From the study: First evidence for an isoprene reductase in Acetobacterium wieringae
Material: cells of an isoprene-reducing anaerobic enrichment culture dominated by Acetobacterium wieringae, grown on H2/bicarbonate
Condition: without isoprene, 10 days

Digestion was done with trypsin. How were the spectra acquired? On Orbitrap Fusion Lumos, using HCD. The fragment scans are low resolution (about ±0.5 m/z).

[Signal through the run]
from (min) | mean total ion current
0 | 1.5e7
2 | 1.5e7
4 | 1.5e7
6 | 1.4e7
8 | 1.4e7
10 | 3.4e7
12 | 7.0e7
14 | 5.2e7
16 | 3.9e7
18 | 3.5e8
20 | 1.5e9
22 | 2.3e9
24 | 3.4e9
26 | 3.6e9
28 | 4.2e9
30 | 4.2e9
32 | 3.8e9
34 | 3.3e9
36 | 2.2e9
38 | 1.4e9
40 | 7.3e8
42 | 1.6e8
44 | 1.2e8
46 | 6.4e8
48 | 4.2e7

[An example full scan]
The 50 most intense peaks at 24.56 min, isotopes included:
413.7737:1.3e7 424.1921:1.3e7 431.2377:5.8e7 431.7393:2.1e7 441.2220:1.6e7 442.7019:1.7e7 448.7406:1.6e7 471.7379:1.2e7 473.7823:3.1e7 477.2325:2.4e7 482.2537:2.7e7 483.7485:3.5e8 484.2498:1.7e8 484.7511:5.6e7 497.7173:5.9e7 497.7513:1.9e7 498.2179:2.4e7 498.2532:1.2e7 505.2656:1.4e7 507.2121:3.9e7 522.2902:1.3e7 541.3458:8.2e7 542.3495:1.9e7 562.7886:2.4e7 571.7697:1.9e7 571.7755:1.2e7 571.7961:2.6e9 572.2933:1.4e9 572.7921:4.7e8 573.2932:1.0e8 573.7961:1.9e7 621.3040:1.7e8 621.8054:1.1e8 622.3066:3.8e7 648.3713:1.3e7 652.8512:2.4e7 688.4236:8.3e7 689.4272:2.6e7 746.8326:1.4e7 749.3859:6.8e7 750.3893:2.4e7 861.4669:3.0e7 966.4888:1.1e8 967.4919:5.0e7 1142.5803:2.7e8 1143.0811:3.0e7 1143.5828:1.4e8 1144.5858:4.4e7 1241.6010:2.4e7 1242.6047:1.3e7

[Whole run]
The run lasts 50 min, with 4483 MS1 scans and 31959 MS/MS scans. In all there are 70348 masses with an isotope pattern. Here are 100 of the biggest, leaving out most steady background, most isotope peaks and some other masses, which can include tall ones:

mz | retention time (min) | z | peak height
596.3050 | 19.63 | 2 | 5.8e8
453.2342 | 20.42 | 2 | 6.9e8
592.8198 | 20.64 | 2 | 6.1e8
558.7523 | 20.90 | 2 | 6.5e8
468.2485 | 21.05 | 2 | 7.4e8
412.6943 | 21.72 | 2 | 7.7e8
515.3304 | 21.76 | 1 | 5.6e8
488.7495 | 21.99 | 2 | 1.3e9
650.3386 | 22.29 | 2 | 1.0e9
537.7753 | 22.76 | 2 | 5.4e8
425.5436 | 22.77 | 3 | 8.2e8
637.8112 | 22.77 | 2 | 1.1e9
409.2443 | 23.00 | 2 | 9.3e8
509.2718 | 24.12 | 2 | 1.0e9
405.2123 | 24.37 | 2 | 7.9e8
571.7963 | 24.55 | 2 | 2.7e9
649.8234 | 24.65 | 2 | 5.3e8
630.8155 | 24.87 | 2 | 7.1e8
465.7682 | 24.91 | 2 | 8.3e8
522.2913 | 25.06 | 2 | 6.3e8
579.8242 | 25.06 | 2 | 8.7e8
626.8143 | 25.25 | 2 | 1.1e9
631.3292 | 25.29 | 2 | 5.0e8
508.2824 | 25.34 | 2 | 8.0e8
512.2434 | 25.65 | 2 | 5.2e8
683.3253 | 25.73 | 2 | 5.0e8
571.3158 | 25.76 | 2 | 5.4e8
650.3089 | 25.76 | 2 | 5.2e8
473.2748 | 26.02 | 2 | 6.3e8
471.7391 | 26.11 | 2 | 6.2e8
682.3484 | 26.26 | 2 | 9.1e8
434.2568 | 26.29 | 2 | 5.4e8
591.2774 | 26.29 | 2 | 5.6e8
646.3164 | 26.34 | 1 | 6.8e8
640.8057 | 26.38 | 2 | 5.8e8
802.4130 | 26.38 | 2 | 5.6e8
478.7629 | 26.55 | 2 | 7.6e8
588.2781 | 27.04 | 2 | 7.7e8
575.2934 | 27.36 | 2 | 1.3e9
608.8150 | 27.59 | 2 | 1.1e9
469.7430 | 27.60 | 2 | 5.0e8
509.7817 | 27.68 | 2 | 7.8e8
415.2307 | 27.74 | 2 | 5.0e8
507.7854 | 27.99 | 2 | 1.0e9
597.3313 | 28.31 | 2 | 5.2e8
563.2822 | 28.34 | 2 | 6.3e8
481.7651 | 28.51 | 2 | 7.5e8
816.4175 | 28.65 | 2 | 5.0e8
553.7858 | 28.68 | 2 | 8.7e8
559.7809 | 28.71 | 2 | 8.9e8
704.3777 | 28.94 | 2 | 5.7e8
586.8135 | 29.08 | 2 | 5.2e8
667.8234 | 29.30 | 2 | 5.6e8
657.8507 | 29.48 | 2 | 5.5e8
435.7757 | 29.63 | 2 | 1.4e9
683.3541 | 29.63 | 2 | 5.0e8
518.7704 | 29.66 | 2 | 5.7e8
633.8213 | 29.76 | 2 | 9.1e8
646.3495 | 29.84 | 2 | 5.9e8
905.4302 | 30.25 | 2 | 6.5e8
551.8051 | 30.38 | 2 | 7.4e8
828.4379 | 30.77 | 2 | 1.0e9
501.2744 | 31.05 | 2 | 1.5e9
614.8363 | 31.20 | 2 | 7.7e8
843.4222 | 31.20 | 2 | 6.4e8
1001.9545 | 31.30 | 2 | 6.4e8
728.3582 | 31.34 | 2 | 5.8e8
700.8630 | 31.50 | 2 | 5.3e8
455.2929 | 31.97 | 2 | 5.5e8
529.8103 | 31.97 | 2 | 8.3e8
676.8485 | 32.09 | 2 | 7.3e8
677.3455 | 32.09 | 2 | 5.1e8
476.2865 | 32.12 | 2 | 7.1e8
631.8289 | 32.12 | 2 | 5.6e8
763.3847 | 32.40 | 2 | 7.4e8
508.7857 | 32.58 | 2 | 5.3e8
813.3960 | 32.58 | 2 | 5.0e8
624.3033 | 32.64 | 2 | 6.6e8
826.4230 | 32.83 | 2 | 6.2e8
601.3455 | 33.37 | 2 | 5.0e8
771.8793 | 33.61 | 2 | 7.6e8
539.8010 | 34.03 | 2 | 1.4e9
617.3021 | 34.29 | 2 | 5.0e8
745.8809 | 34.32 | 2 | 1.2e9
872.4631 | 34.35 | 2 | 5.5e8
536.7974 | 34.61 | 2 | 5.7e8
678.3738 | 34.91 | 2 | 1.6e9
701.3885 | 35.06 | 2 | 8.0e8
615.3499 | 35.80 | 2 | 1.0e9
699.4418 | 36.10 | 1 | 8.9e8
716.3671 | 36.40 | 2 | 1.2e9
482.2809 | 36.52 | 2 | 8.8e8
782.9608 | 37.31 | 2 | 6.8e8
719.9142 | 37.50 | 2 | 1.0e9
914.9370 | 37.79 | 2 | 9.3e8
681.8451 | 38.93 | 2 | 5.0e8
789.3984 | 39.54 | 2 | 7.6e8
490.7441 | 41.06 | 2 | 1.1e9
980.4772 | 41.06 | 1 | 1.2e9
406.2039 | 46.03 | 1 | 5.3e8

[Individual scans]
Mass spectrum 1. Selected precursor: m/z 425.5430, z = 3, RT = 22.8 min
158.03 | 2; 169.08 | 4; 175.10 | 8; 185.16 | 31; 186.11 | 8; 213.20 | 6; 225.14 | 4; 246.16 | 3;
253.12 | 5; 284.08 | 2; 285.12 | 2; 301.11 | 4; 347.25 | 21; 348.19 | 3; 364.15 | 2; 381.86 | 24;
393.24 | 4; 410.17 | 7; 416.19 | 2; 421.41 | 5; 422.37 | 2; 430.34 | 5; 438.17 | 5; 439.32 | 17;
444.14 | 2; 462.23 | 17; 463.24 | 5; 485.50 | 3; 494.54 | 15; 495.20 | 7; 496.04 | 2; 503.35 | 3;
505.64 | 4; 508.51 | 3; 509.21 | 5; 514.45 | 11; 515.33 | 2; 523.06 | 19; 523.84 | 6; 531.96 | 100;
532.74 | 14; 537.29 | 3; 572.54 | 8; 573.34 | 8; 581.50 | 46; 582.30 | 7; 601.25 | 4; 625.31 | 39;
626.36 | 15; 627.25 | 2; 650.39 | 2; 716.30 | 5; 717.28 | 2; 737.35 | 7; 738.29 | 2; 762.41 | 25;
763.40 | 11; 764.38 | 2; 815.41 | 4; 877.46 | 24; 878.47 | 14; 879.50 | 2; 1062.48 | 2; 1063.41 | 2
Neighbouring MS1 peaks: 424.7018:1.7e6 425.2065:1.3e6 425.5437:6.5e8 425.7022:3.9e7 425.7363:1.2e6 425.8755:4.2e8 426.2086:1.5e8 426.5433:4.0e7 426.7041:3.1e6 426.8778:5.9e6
Suggested sequence: IVGQDHYDTAR
Probability correct: 99%
Runners-up: none close
Peak identities: y1 (175.10), a2 (185.16), b2 (213.20), y2 (246.16), y3 (347.25), y6++ (381.86), y7++ (439.32), y4 (462.23), y4 isotope (463.24), y8++ (503.35), y9++ (531.96), y10++ (581.50), y5 (625.31), y5 isotope (626.36), b6 (650.39), y6 (762.41), y6 isotope (763.40), y7 (877.46), y7 isotope (878.47), y9 (1062.48)

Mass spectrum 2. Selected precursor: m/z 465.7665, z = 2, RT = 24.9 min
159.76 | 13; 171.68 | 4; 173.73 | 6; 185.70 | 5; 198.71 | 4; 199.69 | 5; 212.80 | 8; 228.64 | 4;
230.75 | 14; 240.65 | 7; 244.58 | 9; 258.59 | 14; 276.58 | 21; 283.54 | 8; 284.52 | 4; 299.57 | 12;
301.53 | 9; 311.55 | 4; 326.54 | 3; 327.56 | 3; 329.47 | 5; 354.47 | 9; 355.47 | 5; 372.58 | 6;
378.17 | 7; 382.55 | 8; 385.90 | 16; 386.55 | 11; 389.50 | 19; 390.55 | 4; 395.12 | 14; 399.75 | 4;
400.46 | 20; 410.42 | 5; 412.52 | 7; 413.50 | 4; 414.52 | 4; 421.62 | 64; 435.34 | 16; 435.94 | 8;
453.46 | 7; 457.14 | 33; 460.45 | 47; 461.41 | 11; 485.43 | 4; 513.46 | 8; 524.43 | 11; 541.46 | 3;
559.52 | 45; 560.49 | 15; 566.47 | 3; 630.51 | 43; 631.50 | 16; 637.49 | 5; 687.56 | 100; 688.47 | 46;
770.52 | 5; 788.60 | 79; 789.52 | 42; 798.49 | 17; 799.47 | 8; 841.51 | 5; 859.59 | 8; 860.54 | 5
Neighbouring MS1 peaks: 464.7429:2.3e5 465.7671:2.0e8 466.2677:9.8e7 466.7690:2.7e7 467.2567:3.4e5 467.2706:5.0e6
Suggested sequence: AATGAVAIEK
Probability correct: 99%
Runners-up: none close
Peak identities: y8-H2O++ (385.90), y3 (389.50), y3 isotope (390.55), y8++ (395.12), b6-H2O (453.46), parent-H2O++ (457.14), y4 (460.45), y4 isotope (461.41), b7-H2O (524.43), y5-H2O (541.46), y5 (559.52), y5 isotope (560.49), y6 (630.51), y6 isotope (631.50), b8-H2O (637.49), y7 (687.56), y7 isotope (688.47), y8-H2O (770.52), y8 (788.60), y8 isotope (789.52), y9 (859.59), y9 isotope (860.54)

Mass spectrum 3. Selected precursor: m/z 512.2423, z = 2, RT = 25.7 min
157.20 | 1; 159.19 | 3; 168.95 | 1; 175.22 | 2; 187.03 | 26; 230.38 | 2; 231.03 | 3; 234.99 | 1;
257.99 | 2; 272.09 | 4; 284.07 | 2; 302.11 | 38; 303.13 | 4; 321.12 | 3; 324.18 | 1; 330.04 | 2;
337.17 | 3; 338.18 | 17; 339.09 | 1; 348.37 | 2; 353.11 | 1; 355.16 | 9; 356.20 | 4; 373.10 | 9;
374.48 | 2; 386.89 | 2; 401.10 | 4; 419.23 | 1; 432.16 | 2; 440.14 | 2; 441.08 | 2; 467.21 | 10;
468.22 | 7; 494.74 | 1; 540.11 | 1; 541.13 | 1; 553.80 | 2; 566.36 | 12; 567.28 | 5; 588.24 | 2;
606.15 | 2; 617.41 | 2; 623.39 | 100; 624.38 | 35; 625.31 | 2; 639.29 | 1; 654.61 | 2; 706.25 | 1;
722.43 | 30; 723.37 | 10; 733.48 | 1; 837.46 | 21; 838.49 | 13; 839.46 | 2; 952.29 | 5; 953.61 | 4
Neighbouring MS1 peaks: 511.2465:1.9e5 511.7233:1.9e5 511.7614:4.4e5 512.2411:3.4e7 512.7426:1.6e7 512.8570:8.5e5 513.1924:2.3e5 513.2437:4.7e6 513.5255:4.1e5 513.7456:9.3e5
Suggested sequence: ADDVGVEYR
Probability correct: 99%
Runners-up: none close
Peak identities: a2 (159.19), b2 (187.03), b3 (302.11), y2-NH3 (321.12), y2 (338.18), a4 (373.10), b4 (401.10), y3 (467.21), y4 (566.36), y4 isotope (567.28), y5 (623.39), y5 isotope (624.38), y6 (722.43), y6 isotope (723.37), y7 (837.46), y7 isotope (838.49)

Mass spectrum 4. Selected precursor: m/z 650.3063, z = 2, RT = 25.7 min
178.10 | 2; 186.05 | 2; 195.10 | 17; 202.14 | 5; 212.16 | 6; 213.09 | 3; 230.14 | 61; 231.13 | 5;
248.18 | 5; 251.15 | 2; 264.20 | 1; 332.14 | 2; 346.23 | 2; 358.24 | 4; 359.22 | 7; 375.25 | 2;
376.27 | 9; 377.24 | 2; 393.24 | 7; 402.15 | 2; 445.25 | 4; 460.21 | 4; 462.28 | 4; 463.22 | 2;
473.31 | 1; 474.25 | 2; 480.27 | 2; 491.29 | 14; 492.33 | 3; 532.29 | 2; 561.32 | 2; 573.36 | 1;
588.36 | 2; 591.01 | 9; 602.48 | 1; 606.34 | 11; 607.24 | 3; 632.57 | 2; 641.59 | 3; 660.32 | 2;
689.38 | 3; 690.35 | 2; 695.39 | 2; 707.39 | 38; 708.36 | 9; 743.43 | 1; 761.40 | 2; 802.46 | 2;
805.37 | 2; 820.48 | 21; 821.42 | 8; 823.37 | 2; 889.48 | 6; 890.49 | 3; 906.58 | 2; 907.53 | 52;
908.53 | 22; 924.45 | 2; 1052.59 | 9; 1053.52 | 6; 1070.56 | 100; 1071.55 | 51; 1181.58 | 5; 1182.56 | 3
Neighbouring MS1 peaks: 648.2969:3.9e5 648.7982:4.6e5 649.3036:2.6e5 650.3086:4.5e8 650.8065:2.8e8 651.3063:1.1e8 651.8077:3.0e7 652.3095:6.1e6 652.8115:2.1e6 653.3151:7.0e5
Suggested sequence: TQYSLTDDQTK
Probability correct: 99%
Runners-up: none close
Peak identities: a2 (202.14), b2-H2O (212.16), b2 (230.14), y2 (248.18), y3-H2O (358.24), y3-NH3 (359.22), y3 (376.27), y3 isotope (377.24), b3 (393.24), y8-H2O++ (445.25), b4-H2O (462.28), y4 (491.29), y4 isotope (492.33), y10-H2O++ (591.01), y5 (606.34), y5 isotope (607.24), parent-H2O++ (641.59), y6-H2O (689.38), y6 (707.39), y6 isotope (708.36), y7 (820.48), y7 isotope (821.42), y8-H2O (889.48), y8 (907.53), y8 isotope (908.53), b8 (924.45), b9 or y9-H2O (1052.59), y9 (1070.56), y9 isotope (1071.55), y10-NH3 (1181.58), y10-NH3 isotope (1182.56)

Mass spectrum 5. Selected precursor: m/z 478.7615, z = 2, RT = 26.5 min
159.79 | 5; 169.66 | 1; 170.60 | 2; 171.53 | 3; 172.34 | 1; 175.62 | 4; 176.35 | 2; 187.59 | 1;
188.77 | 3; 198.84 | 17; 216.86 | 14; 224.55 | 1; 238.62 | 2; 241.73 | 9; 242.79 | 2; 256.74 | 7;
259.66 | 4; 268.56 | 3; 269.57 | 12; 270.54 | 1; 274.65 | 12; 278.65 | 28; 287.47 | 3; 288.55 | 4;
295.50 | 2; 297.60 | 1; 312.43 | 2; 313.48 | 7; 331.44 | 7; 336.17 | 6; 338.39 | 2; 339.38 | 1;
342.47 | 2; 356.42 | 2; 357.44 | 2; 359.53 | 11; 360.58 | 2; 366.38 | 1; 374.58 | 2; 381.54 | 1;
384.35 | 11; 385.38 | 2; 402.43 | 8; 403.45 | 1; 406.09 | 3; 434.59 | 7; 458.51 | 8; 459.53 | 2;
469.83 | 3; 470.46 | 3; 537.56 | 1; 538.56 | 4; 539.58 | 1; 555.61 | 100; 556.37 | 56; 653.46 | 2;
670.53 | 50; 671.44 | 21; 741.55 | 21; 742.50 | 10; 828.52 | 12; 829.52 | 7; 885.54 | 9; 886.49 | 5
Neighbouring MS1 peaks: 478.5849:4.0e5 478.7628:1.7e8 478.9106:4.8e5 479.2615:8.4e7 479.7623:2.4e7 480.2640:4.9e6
Suggested sequence: AGSADPVAIR
Probability correct: 99%
Runners-up: none close
Peak identities: y5++ (278.65), b4 (287.47), y3 (359.53), y3 isotope (360.58), b5-H2O (384.35), b5-H2O isotope (385.38), b5 (402.43), b5 isotope (403.45), y4 (458.51), y4 isotope (459.53), y5-NH3 (538.56), y5-NH3 isotope (539.58), y5 (555.61), y6 (670.53), y6 isotope (671.44), y7 (741.55), y7 isotope (742.50), y8 (828.52), y8 isotope (829.52), y9 (885.54), y9 isotope (886.49)

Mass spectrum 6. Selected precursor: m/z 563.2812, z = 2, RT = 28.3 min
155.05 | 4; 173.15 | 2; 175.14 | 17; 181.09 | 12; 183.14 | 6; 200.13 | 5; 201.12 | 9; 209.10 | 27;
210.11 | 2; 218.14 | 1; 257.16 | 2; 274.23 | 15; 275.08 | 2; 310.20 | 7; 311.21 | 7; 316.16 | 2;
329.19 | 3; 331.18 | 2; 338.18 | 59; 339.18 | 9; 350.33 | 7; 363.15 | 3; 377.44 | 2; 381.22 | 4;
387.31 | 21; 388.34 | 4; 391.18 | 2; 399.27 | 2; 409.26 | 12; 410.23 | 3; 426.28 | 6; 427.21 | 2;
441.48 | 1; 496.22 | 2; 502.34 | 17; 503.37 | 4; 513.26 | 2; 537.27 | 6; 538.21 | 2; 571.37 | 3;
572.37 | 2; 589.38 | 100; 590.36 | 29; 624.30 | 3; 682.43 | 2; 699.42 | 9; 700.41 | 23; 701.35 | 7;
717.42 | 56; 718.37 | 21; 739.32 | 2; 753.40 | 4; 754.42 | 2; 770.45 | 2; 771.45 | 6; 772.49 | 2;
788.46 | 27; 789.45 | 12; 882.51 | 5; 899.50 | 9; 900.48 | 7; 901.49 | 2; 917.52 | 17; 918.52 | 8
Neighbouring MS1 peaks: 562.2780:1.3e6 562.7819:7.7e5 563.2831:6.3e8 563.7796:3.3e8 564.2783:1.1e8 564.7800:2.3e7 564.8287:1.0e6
Suggested sequence: [Gln->pyro-Glu]-QPEAQSDIVR
Probability correct: 99%
Runners-up: none close
Peak identities: y1 (175.14), a2 (181.09), b2 (209.10), y2-NH3 (257.16), y2 (274.23), a3 (310.20), b3 (338.18), a4 (381.22), y3 (387.31), y3 isotope (388.34), b4-H2O (391.18), b4 (409.26), b4 isotope (410.23), y4 (502.34), y4 isotope (503.37), b5 (537.27), b5 isotope (538.21), y5-H2O (571.37), y5 (589.38), y5 isotope (590.36), b6 (624.30), y6-H2O (699.42), y6-NH3 (700.41), y6-NH3 isotope (701.35), y6 (717.42), y6 isotope (718.37), b7 (739.32), y7-H2O (770.45), y7-NH3 (771.45), y7-NH3 isotope (772.49), y7 (788.46), y7 isotope (789.45), y8-H2O (899.50), y8 (917.52), y8 isotope (918.52)

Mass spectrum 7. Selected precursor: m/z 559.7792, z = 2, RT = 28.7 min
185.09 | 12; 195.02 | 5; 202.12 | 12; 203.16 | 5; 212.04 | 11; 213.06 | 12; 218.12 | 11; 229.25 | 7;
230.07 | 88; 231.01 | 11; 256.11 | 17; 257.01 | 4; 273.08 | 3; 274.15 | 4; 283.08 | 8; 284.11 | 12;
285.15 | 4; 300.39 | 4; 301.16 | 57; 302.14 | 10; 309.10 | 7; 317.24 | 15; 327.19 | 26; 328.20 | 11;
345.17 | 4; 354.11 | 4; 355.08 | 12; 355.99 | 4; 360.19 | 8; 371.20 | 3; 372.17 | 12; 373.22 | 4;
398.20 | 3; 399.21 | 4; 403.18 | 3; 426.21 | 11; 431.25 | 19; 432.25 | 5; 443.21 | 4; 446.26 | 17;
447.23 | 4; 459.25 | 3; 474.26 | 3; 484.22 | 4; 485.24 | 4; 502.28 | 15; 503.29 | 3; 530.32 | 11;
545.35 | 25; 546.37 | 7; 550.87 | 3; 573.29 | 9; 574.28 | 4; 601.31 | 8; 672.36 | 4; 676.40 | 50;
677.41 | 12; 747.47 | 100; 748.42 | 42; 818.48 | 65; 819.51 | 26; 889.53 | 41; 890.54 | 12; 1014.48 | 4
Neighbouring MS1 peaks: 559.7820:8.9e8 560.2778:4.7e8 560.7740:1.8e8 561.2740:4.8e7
Suggested sequence: DNAAAMVEVAK
Probability correct: 99%
Runners-up: none close
Peak identities: a2 (202.12), b2-H2O (212.04), b2-NH3 (213.06), y2 (218.12), b2 (230.07), b3-H2O (283.08), b3-NH3 (284.11), b3 (301.16), y3 (317.24), b4-H2O (354.11), b4-NH3 (355.08), b4-NH3 isotope (355.99), b4 (372.17), b4 isotope (373.22), b5-NH3 (426.21), b5 (443.21), y4 (446.26), y4 isotope (447.23), y10++ (502.28), y5 (545.35), y5 isotope (546.37), parent-H2O++ (550.87), b6 (574.28), y6 (676.40), y6 isotope (677.41), y7 (747.47), y7 isotope (748.42), y8 (818.48), y8 isotope (819.51), y9 (889.53), y9 isotope (890.54)

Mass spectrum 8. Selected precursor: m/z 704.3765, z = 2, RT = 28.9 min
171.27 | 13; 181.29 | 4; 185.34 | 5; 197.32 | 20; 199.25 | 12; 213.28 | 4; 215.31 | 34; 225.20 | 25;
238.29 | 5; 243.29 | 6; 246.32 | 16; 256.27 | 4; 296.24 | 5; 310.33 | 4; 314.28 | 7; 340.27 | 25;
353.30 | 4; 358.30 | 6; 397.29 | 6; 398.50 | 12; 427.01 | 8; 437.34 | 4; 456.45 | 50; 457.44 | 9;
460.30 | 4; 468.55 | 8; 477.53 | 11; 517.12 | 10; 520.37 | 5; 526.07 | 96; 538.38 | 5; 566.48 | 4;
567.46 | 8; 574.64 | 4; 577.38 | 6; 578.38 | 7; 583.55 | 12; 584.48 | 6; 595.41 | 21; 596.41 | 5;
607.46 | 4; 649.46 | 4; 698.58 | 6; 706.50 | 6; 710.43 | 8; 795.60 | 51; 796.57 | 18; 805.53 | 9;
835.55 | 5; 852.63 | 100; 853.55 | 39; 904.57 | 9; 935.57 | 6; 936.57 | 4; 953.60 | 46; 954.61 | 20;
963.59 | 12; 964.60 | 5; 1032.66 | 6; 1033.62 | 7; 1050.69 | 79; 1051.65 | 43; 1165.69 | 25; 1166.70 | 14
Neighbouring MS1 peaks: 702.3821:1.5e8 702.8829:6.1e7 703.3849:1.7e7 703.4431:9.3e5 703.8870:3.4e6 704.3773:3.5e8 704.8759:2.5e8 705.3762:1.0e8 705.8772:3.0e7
Suggested sequence: ELDPTGPNQPIVK
Probability correct: 99%
Runners-up: none close
Peak identities: a2 (215.31), b2-H2O (225.20), b2 (243.29), y2 (246.32), b3-H2O (340.27), b3 (358.30), y7++ (398.50), y8++ (427.01), b4-H2O (437.34), y4 (456.45), y4 isotope (457.44), y9++ (477.53), y10-H2O++ (517.12), y10++ (526.07), b5-H2O (538.38), y5-H2O (566.48), y5-NH3 (567.46), y11++ (583.55), y5 (584.48), b6-H2O (595.41), y6 (698.58), b7 (710.43), y7 (795.60), y7 isotope (796.57), y8-NH3 (835.55), y8 (852.63), y8 isotope (853.55), y9 (953.60), y9 isotope (954.61), y10-NH3 (1033.62), y10 (1050.69), y10 isotope (1051.65), y11 (1165.69), y11 isotope (1166.70)

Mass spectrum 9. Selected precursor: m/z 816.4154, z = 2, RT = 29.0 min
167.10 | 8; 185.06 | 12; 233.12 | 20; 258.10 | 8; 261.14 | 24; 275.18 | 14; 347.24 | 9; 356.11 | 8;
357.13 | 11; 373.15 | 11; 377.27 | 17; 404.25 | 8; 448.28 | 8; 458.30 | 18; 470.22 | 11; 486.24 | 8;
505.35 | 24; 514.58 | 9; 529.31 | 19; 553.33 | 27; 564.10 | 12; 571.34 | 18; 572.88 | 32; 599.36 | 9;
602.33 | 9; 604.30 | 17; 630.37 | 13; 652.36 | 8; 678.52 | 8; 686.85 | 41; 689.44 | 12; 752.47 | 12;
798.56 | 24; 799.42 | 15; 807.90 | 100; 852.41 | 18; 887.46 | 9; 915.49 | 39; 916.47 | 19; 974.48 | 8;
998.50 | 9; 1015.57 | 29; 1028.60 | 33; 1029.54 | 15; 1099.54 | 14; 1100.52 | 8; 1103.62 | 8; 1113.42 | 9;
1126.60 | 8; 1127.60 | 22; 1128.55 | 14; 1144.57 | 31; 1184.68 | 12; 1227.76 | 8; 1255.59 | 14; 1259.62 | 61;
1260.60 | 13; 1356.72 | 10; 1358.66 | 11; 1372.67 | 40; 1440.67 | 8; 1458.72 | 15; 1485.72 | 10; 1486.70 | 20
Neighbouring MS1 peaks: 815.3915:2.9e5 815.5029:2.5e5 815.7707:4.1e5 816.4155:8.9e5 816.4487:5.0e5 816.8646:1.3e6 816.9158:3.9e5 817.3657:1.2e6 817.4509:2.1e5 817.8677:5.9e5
Suggested sequence: RQEDVSAEIVGATEK
Probability correct: 99%
Runners-up: none close
Peak identities: y2-H2O (258.10), y3 (377.27), y4 (448.28), b8++ (458.30), y5 (505.35), b4 (529.31), y6 (604.30), parent-H2O++ (807.90), a8 (887.46), b8 (915.49), b8 isotope (916.47), b9 (1028.60), b9 isotope (1029.54), y11 (1103.62), b10 (1127.60), b10 isotope (1128.55), b11 (1184.68), a12 (1227.76), b12 (1255.59), b13 (1356.72), y14-NH3 (1458.72), b14 (1485.72)

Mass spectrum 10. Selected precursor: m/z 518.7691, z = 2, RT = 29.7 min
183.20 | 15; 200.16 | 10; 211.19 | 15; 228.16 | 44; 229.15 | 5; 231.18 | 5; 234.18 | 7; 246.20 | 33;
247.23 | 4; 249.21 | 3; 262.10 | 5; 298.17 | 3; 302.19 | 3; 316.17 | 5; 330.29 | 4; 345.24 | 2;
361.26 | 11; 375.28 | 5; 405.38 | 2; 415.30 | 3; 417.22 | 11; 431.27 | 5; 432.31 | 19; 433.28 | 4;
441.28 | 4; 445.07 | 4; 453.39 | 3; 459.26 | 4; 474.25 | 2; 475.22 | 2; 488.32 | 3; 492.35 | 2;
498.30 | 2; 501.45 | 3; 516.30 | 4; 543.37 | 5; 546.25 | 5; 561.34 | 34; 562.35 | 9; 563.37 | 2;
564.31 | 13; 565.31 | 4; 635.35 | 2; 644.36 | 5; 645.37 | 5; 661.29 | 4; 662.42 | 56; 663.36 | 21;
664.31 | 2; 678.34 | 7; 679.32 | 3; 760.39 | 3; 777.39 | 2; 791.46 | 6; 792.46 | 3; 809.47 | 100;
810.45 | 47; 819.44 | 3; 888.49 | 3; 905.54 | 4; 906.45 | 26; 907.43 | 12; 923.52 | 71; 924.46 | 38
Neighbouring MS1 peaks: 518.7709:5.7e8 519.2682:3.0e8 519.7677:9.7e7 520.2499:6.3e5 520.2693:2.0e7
Suggested sequence: INFTEADVK
Probability correct: 99%
Runners-up: none close
Peak identities: a2 (200.16), b2-NH3 (211.19), b2 (228.16), y2 (246.20), y3 (361.26), b3 (375.28), y4-NH3 (415.30), y4 (432.31), y4 isotope (433.28), b4-NH3 (459.26), y5-H2O (543.37), y5 (561.34), y5 isotope (562.35), y6-H2O (644.36), y6-NH3 (645.37), y6 (662.42), y6 isotope (663.36), y7 (809.47), y7 isotope (810.45), y8-H2O (905.54), y8-NH3 (906.45), y8-NH3 isotope (907.43), y8 (923.52), y8 isotope (924.46)

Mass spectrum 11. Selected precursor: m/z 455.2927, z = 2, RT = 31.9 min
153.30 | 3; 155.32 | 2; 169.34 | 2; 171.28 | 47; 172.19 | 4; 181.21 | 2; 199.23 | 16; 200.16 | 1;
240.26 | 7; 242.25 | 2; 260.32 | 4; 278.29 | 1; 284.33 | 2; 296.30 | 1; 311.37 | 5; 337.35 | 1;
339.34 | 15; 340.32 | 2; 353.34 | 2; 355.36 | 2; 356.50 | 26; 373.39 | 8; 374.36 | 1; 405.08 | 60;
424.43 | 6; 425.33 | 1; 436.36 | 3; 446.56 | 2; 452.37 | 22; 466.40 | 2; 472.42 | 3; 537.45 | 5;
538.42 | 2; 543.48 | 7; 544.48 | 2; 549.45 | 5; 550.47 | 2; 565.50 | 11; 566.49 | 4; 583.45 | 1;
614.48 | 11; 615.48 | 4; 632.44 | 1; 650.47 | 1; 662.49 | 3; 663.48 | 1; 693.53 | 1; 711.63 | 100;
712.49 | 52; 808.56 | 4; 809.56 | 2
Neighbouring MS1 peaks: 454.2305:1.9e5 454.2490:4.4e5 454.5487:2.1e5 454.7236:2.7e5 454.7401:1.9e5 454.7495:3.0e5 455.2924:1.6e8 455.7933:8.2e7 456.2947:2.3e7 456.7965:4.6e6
Suggested sequence: TPPAAVLLK
Probability correct: 99%
Runners-up: none close
Peak identities: a2 (171.28), b2 (199.23), y2 (260.32), a4 (339.34), y7++ (356.50), y3 (373.39), y3 isotope (374.36), y8++ (405.08), parent-H2O++ (446.56), y4 (472.42), b6 (537.45), b6 isotope (538.42), y5 (543.48), y5 isotope (544.48), y6 (614.48), y6 isotope (615.48), b7 (650.47), y7 (711.63), y7 isotope (712.49), y8 (808.56), y8 isotope (809.56)

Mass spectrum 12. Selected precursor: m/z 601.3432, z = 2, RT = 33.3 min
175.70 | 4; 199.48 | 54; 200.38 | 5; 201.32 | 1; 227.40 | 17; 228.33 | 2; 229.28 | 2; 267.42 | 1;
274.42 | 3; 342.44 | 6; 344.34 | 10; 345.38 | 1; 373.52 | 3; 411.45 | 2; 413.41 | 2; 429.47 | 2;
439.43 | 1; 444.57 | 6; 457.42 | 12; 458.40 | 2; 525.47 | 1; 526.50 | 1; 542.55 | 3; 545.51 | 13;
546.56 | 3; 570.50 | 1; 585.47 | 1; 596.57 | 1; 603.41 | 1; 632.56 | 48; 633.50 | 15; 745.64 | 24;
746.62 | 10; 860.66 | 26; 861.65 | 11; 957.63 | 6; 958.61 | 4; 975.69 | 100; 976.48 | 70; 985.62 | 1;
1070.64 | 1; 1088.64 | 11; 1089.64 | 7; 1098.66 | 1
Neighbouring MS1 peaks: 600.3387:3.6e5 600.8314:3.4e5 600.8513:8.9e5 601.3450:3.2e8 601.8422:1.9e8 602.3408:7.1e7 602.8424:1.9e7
Suggested sequence: LIDDLSTAVVR
Probability correct: 99%
Runners-up: none close
Peak identities: a2 (199.48), b2 (227.40), y2 (274.42), b3 (342.44), y3 (373.52), b4-H2O (439.43), y4 (444.57), b4 (457.42), b4 isotope (458.40), a5 (542.55), y5 (545.51), y5 isotope (546.56), b5 (570.50), y6 (632.56), y6 isotope (633.50), y7 (745.64), y7 isotope (746.62), y8 (860.66), y8 isotope (861.65), y9-H2O (957.63), y9 (975.69), y10 (1088.64), y10 isotope (1089.64)

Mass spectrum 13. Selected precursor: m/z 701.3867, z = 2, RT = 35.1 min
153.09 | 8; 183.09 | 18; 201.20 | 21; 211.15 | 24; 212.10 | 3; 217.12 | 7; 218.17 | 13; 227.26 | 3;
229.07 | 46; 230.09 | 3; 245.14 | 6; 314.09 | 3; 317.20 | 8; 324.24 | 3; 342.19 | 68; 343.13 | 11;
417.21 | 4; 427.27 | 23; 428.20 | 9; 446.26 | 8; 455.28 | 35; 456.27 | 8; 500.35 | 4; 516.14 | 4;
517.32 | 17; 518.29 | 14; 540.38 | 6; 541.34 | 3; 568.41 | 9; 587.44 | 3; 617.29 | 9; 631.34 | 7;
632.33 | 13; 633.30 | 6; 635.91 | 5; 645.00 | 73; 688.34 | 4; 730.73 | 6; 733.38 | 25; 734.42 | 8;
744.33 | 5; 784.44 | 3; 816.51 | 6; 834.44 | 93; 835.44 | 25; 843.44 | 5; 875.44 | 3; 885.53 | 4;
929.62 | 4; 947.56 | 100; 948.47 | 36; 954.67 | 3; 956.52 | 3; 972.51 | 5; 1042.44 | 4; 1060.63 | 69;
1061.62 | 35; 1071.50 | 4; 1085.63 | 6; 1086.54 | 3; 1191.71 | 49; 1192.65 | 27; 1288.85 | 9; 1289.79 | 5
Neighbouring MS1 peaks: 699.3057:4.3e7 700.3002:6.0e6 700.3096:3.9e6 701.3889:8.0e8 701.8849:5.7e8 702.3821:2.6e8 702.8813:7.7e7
Suggested sequence: IPMIITTDAEVAK
Probability correct: 99%
Runners-up: none close
Peak identities: a2 (183.09), y2-NH3 (201.20), b2 (211.15), y2 (218.17), y3 (317.20), b3-H2O (324.24), b3 (342.19), a4 (427.27), y4 (446.26), b4 (455.28), b4 isotope (456.27), y5-NH3 (500.35), y5 (517.32), a5 (540.38), b5 (568.41), y6 (632.33), y6 isotope (633.30), y12++ (645.00), y7 (733.38), y7 isotope (734.42), y8-H2O (816.51), y8 (834.44), y8 isotope (835.44), b8 (885.53), y9-H2O (929.62), y9 (947.56), y9 isotope (948.47), b9 (956.52), y10 (1060.63), y10 isotope (1061.62), b10 (1085.63), b10 isotope (1086.54), y11 (1191.71), y11 isotope (1192.65), y12 (1288.85), y12 isotope (1289.79)

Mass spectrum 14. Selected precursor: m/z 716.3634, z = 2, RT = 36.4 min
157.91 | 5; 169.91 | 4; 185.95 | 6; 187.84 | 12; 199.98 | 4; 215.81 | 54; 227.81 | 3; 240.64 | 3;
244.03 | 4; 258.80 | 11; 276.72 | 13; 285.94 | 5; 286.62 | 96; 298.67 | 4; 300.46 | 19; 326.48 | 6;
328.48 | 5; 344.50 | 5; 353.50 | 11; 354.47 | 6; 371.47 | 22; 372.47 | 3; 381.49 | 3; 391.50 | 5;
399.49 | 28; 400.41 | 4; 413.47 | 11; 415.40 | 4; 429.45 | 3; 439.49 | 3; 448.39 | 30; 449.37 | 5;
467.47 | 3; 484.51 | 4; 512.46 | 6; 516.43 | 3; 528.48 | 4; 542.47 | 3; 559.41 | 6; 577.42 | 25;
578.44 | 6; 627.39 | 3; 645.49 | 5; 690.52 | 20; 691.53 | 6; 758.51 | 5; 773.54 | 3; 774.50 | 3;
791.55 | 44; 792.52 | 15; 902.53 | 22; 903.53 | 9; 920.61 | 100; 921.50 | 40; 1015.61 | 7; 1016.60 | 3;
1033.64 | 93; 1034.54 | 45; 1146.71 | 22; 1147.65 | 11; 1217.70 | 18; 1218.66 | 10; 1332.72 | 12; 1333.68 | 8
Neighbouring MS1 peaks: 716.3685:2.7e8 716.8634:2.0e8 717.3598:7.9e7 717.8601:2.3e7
Suggested sequence: VDALIETLEGDEK
Probability correct: 99%
Runners-up: none close
Peak identities: a4 (371.47), b4-H2O (381.49), b4 (399.49), b4 isotope (400.41), y4 (448.39), y4 isotope (449.37), a5 (484.51), b5 (512.46), y5-H2O (559.41), y5 (577.42), y5 isotope (578.44), y6 (690.52), y6 isotope (691.53), y7-H2O (773.54), y7 (791.55), y7 isotope (792.52), y8-H2O (902.53), y8 (920.61), y8 isotope (921.50), y9-H2O (1015.61), y9 (1033.64), y9 isotope (1034.54), y10 (1146.71), y10 isotope (1147.65), y11 (1217.70), y11 isotope (1218.66), y12 (1332.72), y12 isotope (1333.68)

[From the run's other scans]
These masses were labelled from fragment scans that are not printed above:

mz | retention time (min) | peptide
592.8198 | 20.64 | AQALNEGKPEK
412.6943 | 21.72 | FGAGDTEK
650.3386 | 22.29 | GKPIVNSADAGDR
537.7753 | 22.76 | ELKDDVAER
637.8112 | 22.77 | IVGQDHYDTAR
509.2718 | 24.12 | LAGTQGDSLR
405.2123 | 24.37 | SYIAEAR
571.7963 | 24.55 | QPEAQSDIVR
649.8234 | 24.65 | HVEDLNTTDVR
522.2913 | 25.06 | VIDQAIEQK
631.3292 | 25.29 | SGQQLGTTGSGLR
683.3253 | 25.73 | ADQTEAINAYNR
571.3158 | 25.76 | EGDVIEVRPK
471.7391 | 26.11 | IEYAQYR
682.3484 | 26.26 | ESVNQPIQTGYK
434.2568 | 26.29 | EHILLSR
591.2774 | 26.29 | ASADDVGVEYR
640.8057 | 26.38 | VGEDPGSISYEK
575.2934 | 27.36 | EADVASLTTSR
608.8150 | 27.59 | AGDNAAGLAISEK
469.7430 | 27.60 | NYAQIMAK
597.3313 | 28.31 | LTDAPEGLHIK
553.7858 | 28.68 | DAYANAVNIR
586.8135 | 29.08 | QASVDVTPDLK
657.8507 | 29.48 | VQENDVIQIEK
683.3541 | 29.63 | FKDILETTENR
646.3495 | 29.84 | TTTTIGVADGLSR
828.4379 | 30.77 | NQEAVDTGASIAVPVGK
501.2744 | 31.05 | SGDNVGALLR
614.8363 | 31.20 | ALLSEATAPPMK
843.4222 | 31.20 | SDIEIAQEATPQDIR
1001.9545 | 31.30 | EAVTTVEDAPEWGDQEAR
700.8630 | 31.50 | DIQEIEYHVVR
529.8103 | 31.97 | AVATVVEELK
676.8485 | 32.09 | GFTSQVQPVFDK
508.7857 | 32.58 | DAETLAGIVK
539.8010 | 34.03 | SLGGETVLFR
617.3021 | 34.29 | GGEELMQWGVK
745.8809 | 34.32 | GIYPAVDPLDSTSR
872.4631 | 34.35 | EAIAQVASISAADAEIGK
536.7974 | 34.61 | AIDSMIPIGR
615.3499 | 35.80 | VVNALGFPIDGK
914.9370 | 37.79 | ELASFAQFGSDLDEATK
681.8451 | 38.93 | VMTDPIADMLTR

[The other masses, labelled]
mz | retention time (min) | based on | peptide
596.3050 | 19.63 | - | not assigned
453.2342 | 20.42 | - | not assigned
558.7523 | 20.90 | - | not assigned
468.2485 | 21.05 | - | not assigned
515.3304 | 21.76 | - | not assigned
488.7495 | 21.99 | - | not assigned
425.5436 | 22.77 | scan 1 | IVGQDHYDTAR
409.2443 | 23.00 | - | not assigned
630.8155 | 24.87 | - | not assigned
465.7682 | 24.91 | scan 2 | AATGAVAIEK
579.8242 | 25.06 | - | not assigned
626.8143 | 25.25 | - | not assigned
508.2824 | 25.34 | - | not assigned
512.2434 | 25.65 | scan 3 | ADDVGVEYR
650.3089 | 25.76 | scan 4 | TQYSLTDDQTK
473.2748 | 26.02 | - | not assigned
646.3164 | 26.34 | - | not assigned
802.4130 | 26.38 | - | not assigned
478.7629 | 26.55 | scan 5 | AGSADPVAIR
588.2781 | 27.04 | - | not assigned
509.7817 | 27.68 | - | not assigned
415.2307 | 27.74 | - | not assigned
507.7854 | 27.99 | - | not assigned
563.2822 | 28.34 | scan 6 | [Gln->pyro-Glu]-QPEAQSDIVR
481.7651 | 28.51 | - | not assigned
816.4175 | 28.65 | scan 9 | RQEDVSAEIVGATEK
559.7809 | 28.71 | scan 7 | DNAAAMVEVAK
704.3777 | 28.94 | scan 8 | ELDPTGPNQPIVK
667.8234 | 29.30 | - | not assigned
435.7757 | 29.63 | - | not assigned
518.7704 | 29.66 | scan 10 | INFTEADVK
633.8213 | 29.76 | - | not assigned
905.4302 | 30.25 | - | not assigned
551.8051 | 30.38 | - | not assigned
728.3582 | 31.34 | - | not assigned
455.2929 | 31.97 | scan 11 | TPPAAVLLK
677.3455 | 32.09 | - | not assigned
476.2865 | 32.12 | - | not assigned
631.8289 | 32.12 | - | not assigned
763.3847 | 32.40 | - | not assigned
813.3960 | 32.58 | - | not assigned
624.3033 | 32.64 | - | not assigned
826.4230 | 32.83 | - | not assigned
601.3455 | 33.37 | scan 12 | LIDDLSTAVVR
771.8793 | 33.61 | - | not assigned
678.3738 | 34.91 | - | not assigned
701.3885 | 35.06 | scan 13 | IPMIITTDAEVAK
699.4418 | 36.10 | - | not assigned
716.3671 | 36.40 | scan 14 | VDALIETLEGDEK
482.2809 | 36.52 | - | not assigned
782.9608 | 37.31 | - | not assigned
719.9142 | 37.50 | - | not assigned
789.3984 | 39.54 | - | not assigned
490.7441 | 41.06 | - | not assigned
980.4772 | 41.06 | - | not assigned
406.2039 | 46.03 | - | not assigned